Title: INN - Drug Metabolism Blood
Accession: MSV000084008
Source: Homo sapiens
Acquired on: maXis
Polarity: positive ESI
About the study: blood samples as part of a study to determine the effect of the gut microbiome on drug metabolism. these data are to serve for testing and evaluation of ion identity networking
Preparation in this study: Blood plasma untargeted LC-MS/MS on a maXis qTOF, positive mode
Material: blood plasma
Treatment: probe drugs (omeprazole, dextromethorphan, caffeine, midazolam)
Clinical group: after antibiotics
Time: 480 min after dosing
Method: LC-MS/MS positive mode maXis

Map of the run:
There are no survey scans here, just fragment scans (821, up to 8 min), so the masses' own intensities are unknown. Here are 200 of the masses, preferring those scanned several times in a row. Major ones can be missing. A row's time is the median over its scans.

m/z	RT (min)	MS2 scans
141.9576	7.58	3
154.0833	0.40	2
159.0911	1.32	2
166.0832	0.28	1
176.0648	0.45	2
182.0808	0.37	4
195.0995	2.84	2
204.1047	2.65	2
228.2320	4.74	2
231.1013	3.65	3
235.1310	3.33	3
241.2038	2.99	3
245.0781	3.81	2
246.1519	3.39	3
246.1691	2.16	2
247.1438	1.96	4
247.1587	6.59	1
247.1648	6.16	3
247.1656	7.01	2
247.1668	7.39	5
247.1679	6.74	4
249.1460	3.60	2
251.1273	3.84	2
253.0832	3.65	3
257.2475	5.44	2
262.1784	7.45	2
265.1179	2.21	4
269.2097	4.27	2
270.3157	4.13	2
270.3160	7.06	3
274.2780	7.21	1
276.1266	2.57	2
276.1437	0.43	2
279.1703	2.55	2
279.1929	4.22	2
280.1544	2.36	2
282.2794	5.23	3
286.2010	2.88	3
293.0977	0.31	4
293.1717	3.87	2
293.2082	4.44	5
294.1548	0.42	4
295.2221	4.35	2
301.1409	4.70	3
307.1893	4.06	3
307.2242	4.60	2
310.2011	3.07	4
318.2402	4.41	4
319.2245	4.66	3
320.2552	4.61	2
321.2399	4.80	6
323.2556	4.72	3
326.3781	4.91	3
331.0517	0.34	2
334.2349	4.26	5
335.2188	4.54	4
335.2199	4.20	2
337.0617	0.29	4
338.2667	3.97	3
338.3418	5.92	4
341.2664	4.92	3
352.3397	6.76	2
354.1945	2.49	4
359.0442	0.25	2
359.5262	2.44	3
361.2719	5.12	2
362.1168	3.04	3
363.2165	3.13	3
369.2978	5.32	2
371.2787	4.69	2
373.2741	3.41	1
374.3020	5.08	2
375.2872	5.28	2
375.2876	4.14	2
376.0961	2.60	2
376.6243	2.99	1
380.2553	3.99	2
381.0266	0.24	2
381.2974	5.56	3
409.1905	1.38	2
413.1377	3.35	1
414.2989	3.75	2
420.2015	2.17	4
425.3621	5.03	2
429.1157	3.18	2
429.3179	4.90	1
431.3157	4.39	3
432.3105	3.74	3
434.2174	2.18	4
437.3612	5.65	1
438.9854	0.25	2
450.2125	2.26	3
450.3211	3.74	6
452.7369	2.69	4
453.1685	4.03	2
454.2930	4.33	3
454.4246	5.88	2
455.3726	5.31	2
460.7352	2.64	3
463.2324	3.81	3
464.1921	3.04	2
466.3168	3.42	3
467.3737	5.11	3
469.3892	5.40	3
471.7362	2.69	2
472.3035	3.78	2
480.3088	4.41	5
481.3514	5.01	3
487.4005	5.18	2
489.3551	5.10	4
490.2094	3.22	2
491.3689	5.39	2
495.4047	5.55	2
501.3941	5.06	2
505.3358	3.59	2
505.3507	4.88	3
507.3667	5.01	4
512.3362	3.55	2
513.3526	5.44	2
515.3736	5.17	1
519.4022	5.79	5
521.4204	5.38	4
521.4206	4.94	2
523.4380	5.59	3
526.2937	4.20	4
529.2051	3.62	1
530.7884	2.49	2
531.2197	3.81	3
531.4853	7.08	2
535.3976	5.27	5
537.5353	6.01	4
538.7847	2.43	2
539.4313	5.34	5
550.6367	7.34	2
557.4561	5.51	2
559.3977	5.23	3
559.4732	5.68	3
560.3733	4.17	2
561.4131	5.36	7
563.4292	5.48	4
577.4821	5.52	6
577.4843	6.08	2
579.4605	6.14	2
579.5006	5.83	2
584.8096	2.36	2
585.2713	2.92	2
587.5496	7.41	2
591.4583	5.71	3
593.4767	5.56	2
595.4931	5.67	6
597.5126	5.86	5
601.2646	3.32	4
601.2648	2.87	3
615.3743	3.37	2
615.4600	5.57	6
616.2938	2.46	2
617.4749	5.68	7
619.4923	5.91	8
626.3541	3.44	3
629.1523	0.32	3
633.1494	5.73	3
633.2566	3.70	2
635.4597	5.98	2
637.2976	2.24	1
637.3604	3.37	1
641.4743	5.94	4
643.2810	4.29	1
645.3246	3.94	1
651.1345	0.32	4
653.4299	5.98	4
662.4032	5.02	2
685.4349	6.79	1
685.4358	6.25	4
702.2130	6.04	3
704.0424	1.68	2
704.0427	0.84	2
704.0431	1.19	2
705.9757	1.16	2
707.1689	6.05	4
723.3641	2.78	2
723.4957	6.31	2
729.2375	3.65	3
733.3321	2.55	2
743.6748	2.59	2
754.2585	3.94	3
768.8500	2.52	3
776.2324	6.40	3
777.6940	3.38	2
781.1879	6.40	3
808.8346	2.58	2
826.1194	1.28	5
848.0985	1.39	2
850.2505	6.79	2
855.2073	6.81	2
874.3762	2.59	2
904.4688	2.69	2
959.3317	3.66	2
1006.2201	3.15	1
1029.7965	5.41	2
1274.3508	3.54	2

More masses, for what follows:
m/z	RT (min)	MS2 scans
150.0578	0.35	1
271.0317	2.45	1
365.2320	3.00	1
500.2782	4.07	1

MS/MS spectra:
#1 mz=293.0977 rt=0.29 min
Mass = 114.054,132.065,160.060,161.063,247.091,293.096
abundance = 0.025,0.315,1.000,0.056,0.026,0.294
Level 2: EDTA | C10H16N2O8 | [M+H]+ | O=C(O)CN(CCN(CC(=O)O)CC(=O)O)CC(=O)O. (Organic acids and derivatives / Carboxylic acids and derivatives).
Peaks: 114.054 = C5H8NO2+ | 132.065 = C5H10NO3+ | 160.060 = C6H10NO4+ (piece *CCN(CC(=O)O)CC(=O)O) | 247.091 = C9H15N2O6+ loss of CH2O2 | 293.096 = precursor

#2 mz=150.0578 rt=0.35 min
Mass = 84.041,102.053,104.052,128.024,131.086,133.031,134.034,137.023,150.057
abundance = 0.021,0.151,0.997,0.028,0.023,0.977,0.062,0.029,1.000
Methionine, CSCCC(N)C(=O)O; C5H11NO2S, [M+H]+. No standard was run. Confidence 0.91. Likely class: Carboxylic acids and derivatives.
Structure candidates for C5H11NO2S [M+H]+, most likely first: 91% Methionine, CSCCC(N)C(=O)O | 9% something else
Peaks: 104.052 = C4H10NS+ loss of CH2O2 | 133.031 = C5H9O2S+ loss of NH3 | 150.057 = precursor

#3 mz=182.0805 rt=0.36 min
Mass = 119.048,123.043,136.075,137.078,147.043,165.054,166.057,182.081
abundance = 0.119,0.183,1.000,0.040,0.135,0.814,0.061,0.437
Neutral formula C9H11NO3 ([M+H]+); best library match Tyrosine, SMILES NC(Cc1ccc(O)cc1)C(=O)O. Class: Carboxylic acids and derivatives.
Peaks: 119.048 = C8H7O+ loss of CH5NO2 | 123.043 = C7H7O2+ loss of C2H5NO | 136.075 = C8H10NO+ loss of CH2O2 | 147.043 = C9H7O2+ loss of H2O + NH3 | 165.054 = C9H9O3+ loss of NH3 | 182.081 = precursor

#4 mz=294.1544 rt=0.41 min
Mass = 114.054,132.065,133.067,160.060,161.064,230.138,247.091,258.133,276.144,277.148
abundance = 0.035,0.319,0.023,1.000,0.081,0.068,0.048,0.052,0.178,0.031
Likely formula C12H23NO7 ([M+H]+, ion C12H24NO7+). Confidence 0.77. Likely class: Carboxylic acids and derivatives.
Peaks: 132.065 = C5H10NO3+ | 160.060 = C6H10NO4+ | 230.138 = C11H20NO4+ loss of CH2O2 + H2O | 258.133 = C12H20NO5+ loss of 2 H2O | 276.144 = C12H22NO6+ loss of H2O

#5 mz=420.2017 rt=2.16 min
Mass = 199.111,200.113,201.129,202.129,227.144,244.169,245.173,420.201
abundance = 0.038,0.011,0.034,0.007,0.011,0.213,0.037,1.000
Tentatively O=C(O)C1OC(Oc2ccc3c(c2)C24CCCCC2C(C3)NCC4)C(O)C(O)C1O or a related isomer (C22H29NO7, [M+H]+). Confidence 0.68. Likely class: Morphinans.
Peaks: 199.111 = C14H15O+ | 244.169 = C16H22NO+ | 420.201 = precursor

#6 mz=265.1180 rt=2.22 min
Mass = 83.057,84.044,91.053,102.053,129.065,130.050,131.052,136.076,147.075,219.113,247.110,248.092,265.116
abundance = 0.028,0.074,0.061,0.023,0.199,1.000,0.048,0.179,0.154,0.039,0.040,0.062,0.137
[M+H]+ of Phenylacetylglutamine (C13H16N2O4); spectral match. NC(=O)CCC(NC(=O)Cc1ccccc1)C(=O)O. Compound class: Carboxylic acids and derivatives.
Peaks: 84.044 = C4H6NO+ | 91.053 = C7H7+ benzyl/tropylium | 129.065 = C5H9N2O2+ | 130.050 = C5H8NO3+ (piece *C(CCC(N)=O)C(=O)O) | 136.076 = C8H10NO+ (piece *NC(=O)Cc1ccccc1) | 219.113 = C12H15N2O2+ loss of CH2O2 | 248.092 = C13H14NO4+ loss of NH3 | 265.116 = precursor

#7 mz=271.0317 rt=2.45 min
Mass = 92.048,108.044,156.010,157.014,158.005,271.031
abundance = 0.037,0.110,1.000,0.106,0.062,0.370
Neutral formula C9H10N4O2S2 ([M+H]+); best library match sulfamethizole, SMILES Cc1nnc(NS(=O)(=O)c2ccc(N)cc2)s1. Compound class: Benzene and substituted derivatives.
Peaks: 108.044 = C6H6NO+ | 156.010 = C6H6NO2S+ (piece *S(=O)(=O)c1ccc(N)cc1) | 271.031 = precursor

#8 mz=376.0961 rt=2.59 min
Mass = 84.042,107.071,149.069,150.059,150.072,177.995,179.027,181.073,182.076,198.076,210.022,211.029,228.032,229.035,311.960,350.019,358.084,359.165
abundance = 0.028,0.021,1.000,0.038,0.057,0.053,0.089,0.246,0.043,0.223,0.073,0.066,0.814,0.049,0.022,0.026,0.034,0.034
C17H17N3O5S, [M+H]+, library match (level 2). SMILES COc1ccc2[nH]c(S(=O)Cc3ncc(C(=O)O)c(OC)c3C)nc2c1.
Peaks: 150.059 = C5H12NO2S+ | 179.027 = C8H7N2OS+ | 181.073 = C9H11NO3+• | 198.076 = C9H12NO4+ | 210.022 = C9H8NO3S+ | 228.032 = C9H10NO4S+ (piece *S(=O)Cc1ncc(C(=O)O)c(OC)c1C) | 358.084 = C17H16N3O4S+ loss of H2O

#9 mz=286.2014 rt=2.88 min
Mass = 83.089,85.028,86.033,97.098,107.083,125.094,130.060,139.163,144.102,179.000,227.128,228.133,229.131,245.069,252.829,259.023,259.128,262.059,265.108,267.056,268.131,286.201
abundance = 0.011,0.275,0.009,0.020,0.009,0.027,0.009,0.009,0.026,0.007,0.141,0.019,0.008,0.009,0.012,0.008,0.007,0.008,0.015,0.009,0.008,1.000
[M+H]+ of CAR 8:1, C15H27NO4 (rule-based lipid annotation).
Peaks: 85.028 = C4H5O2+ | 144.102 = C7H14NO2+ | 286.201 = precursor

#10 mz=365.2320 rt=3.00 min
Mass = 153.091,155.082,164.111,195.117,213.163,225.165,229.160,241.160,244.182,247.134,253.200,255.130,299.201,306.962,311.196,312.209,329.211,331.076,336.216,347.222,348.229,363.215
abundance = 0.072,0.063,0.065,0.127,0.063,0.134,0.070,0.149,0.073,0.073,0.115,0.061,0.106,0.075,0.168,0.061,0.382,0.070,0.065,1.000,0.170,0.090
[M+H]+ of C21H32O5; best candidate, uncertain: Tetrahydrocortisone, CC12CCC(O)CC1CCC1C2C(=O)CC2(C)C1CCC2(O)C(=O)CO. Confidence 0.56.
Structure candidates for C21H32O5 [M+H]+, most likely first: 56% Tetrahydrocortisone, CC12CCC(O)CC1CCC1C2C(=O)CC2(C)C1CCC2(O)C(=O)CO | 3% 18-Hydroxy-11-dehydrotetrahydrocorticosterone, CC12CCC(O)CC1CCC1C2C(=O)CC2(CO)C(C(=O)CO)CCC12 | 41% something else
Peaks: 153.091 = C9H13O2+ | 213.163 = C16H21+ | 329.211 = C21H29O3+ loss of 2 H2O | 347.222 = C21H31O4+ loss of H2O | 348.229 = C21H32O4+•

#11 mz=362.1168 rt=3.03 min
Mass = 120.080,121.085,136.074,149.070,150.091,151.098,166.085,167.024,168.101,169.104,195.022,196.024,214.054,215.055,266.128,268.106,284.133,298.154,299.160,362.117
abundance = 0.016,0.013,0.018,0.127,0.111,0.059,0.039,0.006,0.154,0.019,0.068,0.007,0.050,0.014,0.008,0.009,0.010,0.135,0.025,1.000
[M+H]+ of C17H19N3O4S. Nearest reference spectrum Omeprazole sulfone, COc1ccc2[nH]c(S(=O)(=O)Cc3ncc(C)c(OC)c3C)nc2c1; the fit is partial, so an isomer is as likely. (Benzimidazoles).
Peaks: 120.080 = C8H10N+ | 121.085 = C5H13O3+ | 149.070 = C8H9N2O+ | 150.091 = C9H12NO+ | 151.098 = C9H13NO+• | 166.085 = C9H12NO2+ | 168.101 = C9H14NO2+ | 214.054 = C12H10N2S+• | 298.154 = C17H20N3O2+ loss of O2S | 362.117 = precursor

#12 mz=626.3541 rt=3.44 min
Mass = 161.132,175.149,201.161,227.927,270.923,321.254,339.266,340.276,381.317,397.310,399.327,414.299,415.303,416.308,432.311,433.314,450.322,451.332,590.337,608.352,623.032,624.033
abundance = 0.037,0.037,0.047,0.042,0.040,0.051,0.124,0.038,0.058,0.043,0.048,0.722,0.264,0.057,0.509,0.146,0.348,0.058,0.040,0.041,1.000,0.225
Likely formula C32H51NO11 ([M+H]+, ion C32H52NO11+).

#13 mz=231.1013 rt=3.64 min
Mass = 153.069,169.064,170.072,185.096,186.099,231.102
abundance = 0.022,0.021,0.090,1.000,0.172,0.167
Likely formula C14H14O3 ([M+H]+, ion C14H15O3+). Confidence 0.98. Likely class: Naphthalenes.
Peaks: 185.096 = C13H13O+ loss of CH2O2 | 231.102 = precursor

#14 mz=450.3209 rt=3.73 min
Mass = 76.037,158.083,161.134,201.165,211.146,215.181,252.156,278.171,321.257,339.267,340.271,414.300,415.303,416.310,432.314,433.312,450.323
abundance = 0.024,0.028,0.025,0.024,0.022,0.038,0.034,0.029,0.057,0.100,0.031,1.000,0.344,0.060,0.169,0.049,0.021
Neutral formula C26H43NO5 ([M+H]+); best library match Glycoursodeoxycholic acid, SMILES C(CC(C)C1CCC2C3C(O)CC4CC(O)CCC4(C)C3CCC12C)C(=O)NCC(=O)O. Alternative with the same formula: Glycohyodeoxycholic acid (CC(CCC(=O)NCC(=O)O)C1CCC2C3CC(O)C4CC(O)CCC4(C)C3CCC12C). Class: Lipids and lipid-like molecules / Steroids and steroid derivatives.
Peaks: 321.257 = C24H33+ | 339.267 = C24H35O+ | 414.300 = C26H40NO3+ loss of 2 H2O | 450.323 = precursor

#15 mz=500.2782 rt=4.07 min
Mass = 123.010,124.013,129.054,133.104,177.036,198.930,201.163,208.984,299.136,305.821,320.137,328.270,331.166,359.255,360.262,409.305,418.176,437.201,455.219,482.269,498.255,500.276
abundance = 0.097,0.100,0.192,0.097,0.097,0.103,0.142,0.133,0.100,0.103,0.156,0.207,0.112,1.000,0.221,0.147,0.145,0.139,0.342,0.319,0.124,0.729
[M+H]+ of LPE 20:5, C25H42NO7P (rule-based lipid annotation).
Peaks: 129.054 = C6H9O3+ | 201.163 = C15H21+ | 208.984 = C5H6O7P+ | 331.166 = C16H28O5P+ | 359.255 = C23H35O3+ | 455.219 = C23H36O7P+ loss of C2H7N | 500.276 = precursor

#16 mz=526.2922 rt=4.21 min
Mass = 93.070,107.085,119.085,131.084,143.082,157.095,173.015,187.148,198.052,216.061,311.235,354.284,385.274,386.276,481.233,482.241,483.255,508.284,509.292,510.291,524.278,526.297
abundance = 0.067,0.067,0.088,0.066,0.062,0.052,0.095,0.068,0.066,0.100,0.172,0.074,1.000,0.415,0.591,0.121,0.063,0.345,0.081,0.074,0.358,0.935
lysophosphatidylethanolamine; LPE 22:6; C27H44NO7P; [M+H]+.
Peaks: 93.070 = C7H9+ | 107.085 = C8H11+ | 119.085 = C9H11+ | 131.084 = C10H11+ | 187.148 = C14H19+ | 198.052 = C5H13NO5P+ | 311.235 = C22H31O+ | 385.274 = C25H37O3+ | 481.233 = C25H38O7P+ loss of C2H7N | 482.241 = C25H39O7P+•

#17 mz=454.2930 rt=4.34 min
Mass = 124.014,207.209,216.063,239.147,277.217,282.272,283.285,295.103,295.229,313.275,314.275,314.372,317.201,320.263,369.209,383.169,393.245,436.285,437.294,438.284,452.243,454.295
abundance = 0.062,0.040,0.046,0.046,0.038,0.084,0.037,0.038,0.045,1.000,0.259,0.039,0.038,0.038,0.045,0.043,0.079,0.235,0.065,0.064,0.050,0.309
[M+H]+ of LPE 16:0, C21H44NO7P (rule-based lipid annotation).
Peaks: 216.063 = C5H15NO6P+ | 454.295 = precursor

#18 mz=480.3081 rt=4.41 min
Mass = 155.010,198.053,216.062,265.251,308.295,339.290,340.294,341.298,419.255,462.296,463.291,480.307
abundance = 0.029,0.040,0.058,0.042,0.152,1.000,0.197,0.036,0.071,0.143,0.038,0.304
Lipid: LPE 18:1 (C23H46NO7P, [M+H]+).
Peaks: 216.062 = C5H15NO6P+ | 265.251 = C18H33O+ | 339.290 = C21H39O3+ | 419.255 = C21H40O6P+ loss of C2H7NO | 462.296 = C23H45NO6P+ loss of H2O | 480.307 = precursor

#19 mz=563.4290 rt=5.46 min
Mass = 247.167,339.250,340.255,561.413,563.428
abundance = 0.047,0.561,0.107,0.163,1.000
Likely formula C32H60O6 ([M+Na]+, ion C32H60NaO6+). Confidence 0.77.
Peaks: 247.167 = C14H24NaO2+ | 339.250 = C18H36NaO4+ | 563.428 = precursor

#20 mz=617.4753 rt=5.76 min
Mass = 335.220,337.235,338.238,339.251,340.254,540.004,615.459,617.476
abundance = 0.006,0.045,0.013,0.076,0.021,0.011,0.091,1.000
Likely formula C36H66O6 ([M+Na]+, ion C36H66NaO6+).

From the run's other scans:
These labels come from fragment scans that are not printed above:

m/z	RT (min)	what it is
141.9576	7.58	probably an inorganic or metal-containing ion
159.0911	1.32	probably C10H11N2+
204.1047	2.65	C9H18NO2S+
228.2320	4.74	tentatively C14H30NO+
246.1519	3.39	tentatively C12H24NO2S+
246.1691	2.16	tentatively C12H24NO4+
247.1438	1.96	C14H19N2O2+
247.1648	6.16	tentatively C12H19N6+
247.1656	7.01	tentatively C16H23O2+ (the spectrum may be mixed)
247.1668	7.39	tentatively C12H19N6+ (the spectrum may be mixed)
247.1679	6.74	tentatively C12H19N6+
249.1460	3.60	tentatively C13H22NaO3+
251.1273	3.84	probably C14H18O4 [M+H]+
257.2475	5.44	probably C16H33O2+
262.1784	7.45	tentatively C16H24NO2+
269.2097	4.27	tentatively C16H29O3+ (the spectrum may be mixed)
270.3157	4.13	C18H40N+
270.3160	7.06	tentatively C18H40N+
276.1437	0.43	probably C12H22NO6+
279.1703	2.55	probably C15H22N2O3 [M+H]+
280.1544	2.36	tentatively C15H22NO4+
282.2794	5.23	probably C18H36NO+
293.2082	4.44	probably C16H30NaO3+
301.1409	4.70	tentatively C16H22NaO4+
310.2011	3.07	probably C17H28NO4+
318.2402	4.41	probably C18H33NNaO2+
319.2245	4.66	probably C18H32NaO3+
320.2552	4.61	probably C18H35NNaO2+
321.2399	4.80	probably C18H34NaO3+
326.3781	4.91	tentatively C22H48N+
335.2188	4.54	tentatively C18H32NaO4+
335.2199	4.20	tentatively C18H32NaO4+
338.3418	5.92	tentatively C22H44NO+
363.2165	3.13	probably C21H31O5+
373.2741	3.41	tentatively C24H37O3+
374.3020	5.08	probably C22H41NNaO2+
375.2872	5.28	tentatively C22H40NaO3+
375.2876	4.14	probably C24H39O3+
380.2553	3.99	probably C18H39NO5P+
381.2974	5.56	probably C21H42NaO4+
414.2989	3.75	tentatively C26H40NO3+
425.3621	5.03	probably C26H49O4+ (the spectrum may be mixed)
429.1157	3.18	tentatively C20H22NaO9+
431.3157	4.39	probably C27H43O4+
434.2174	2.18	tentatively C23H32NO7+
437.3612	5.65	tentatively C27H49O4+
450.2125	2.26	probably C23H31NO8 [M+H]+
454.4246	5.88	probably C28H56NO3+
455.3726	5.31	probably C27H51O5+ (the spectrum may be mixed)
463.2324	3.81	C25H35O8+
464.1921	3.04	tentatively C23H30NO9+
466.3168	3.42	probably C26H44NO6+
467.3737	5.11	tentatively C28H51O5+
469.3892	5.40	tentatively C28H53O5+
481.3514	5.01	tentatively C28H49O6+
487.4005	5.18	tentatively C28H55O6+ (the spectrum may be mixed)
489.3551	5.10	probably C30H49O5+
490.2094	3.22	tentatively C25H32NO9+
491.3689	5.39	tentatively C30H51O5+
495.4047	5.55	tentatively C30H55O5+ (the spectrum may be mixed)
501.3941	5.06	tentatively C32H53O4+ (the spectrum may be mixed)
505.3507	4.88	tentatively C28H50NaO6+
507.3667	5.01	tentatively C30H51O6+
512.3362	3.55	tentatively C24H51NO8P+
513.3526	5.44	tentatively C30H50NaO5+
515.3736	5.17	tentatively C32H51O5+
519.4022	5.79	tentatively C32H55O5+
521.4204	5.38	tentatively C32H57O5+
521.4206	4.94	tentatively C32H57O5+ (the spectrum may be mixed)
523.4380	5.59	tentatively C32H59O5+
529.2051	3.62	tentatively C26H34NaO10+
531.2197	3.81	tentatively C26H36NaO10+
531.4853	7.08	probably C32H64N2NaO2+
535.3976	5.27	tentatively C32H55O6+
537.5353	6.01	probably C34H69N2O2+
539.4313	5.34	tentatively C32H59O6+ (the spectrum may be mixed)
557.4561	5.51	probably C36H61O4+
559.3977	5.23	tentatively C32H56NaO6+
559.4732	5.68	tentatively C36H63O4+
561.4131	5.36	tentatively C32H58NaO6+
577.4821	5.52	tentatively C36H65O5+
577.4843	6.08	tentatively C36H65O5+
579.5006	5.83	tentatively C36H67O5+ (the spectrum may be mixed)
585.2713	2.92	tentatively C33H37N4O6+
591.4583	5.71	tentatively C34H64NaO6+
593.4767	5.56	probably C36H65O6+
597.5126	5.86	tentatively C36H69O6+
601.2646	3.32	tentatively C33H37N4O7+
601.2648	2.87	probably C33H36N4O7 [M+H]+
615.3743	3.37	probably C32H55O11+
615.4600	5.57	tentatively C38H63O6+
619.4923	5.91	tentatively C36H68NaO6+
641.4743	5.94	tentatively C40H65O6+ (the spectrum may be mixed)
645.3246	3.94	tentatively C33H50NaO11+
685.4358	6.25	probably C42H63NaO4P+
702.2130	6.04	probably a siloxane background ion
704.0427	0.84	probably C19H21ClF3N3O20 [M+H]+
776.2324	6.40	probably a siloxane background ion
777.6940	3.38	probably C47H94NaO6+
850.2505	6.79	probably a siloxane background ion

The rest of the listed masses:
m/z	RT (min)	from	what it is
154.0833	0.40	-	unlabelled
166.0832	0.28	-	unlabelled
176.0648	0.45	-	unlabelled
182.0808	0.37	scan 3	putatively Tyrosine, C9H11NO3 [M+H]+
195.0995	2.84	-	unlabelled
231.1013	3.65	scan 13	probably C14H14O3 [M+H]+
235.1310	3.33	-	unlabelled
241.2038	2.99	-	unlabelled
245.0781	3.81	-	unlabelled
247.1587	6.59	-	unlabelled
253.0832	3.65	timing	probably [M+Na]+ of the molecule that gives 231.1013 (C14H14O3)
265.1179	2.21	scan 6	putatively Phenylacetylglutamine, C13H16N2O4 [M+H]+
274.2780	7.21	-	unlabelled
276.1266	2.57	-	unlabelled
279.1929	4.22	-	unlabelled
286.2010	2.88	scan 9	CAR 8:1, C15H27NO4 [M+H]+
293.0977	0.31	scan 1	putatively EDTA, C10H16N2O8 [M+H]+, usually a lab contaminant
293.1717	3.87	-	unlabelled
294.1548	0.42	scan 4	probably C12H23NO7 [M+H]+
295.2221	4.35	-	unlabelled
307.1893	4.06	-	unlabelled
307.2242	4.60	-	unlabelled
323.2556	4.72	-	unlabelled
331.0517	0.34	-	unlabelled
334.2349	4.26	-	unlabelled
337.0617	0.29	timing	probably [M+2Na-H]+ of the molecule that gives 293.0977 (putatively EDTA), usually a lab contaminant
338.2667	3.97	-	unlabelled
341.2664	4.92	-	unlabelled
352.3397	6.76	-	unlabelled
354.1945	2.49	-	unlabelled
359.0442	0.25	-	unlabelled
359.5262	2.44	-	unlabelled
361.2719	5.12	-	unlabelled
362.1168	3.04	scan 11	tentatively Omeprazole sulfone or an isomer, C17H19N3O4S [M+H]+
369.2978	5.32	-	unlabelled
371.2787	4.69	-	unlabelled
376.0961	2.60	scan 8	putatively COc1ccc2[nH]c(S(=O)Cc3ncc(C(=O)O)c(OC)c3C)nc2c1, C17H17N3O5S [M+H]+
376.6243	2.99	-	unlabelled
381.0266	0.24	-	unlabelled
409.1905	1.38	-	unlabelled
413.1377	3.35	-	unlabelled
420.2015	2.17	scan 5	tentatively O=C(O)C1OC(Oc2ccc3c(c2)C24CCCCC2C(C3)NCC4)C(O)C(O)C1O or an isomer, C22H29NO7 [M+H]+
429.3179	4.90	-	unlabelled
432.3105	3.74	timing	probably [M+H-H2O]+ of the molecule that gives 450.3211 (putatively Glycoursodeoxycholic acid or an isomer)
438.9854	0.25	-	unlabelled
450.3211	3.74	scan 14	putatively Glycoursodeoxycholic acid or an isomer, C26H43NO5 [M+H]+
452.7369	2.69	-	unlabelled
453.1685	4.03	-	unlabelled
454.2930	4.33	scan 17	LPE 16:0, C21H44NO7P [M+H]+
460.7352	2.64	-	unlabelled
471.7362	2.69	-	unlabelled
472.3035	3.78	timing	probably [M+Na]+ of the molecule that gives 450.3211 (putatively Glycoursodeoxycholic acid or an isomer)
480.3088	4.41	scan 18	LPE 18:1, C23H46NO7P [M+H]+
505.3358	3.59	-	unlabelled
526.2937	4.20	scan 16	LPE 22:6, C27H44NO7P [M+H]+
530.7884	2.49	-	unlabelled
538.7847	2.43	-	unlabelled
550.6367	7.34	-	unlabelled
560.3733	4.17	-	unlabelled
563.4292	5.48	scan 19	probably C32H60O6 [M+Na]+
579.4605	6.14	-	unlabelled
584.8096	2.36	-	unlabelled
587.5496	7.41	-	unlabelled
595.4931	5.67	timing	probably [M+H]+ of the molecule that gives 617.4749 (C36H66O6)
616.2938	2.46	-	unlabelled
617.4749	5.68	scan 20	probably C36H66O6 [M+Na]+
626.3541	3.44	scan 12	probably C32H51NO11 [M+H]+
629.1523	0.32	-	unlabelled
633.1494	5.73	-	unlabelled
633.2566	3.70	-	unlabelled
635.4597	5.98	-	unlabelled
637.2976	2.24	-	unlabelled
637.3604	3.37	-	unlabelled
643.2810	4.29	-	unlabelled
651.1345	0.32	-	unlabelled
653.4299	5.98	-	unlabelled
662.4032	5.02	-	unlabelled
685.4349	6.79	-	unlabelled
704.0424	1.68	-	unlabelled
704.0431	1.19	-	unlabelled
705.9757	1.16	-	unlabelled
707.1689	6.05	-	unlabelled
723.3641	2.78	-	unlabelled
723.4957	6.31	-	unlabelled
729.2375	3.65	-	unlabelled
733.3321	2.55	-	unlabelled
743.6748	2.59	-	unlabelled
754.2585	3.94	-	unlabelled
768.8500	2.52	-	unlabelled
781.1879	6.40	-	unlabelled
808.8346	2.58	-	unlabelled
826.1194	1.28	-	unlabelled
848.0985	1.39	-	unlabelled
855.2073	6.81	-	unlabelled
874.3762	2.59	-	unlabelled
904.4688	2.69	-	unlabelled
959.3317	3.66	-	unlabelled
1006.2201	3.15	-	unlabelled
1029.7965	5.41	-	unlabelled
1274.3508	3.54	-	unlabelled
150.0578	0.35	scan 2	Methionine, C5H11NO2S [M+H]+
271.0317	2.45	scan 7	putatively sulfamethizole, C9H10N4O2S2 [M+H]+, often an added standard
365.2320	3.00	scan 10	tentatively Tetrahydrocortisone, C21H32O5 [M+H]+
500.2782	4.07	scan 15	LPE 20:5, C25H42NO7P [M+H]+

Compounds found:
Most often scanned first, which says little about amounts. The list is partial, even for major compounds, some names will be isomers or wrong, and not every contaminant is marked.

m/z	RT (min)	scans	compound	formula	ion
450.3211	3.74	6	putatively Glycoursodeoxycholic acid or an isomer	C26H43NO5	[M+H]+
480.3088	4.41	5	LPE 18:1	C23H46NO7P	[M+H]+
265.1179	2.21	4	putatively Phenylacetylglutamine	C13H16N2O4	[M+H]+
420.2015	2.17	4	tentatively O=C(O)C1OC(Oc2ccc3c(c2)C24CCCCC2C(C3)NCC4)C(O)C(O)C1O or an isomer	C22H29NO7	[M+H]+
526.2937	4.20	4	LPE 22:6	C27H44NO7P	[M+H]+
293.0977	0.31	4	putatively EDTA, usually a lab contaminant	C10H16N2O8	[M+H]+
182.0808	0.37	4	putatively Tyrosine	C9H11NO3	[M+H]+
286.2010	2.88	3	CAR 8:1	C15H27NO4	[M+H]+
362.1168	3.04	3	tentatively Omeprazole sulfone or an isomer	C17H19N3O4S	[M+H]+
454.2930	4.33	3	LPE 16:0	C21H44NO7P	[M+H]+
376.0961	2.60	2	putatively COc1ccc2[nH]c(S(=O)Cc3ncc(C(=O)O)c(OC)c3C)nc2c1	C17H17N3O5S	[M+H]+
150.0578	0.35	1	Methionine	C5H11NO2S	[M+H]+
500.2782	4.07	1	LPE 20:5	C25H42NO7P	[M+H]+
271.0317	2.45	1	putatively sulfamethizole, often an added standard	C9H10N4O2S2	[M+H]+
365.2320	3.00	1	tentatively Tetrahydrocortisone	C21H32O5	[M+H]+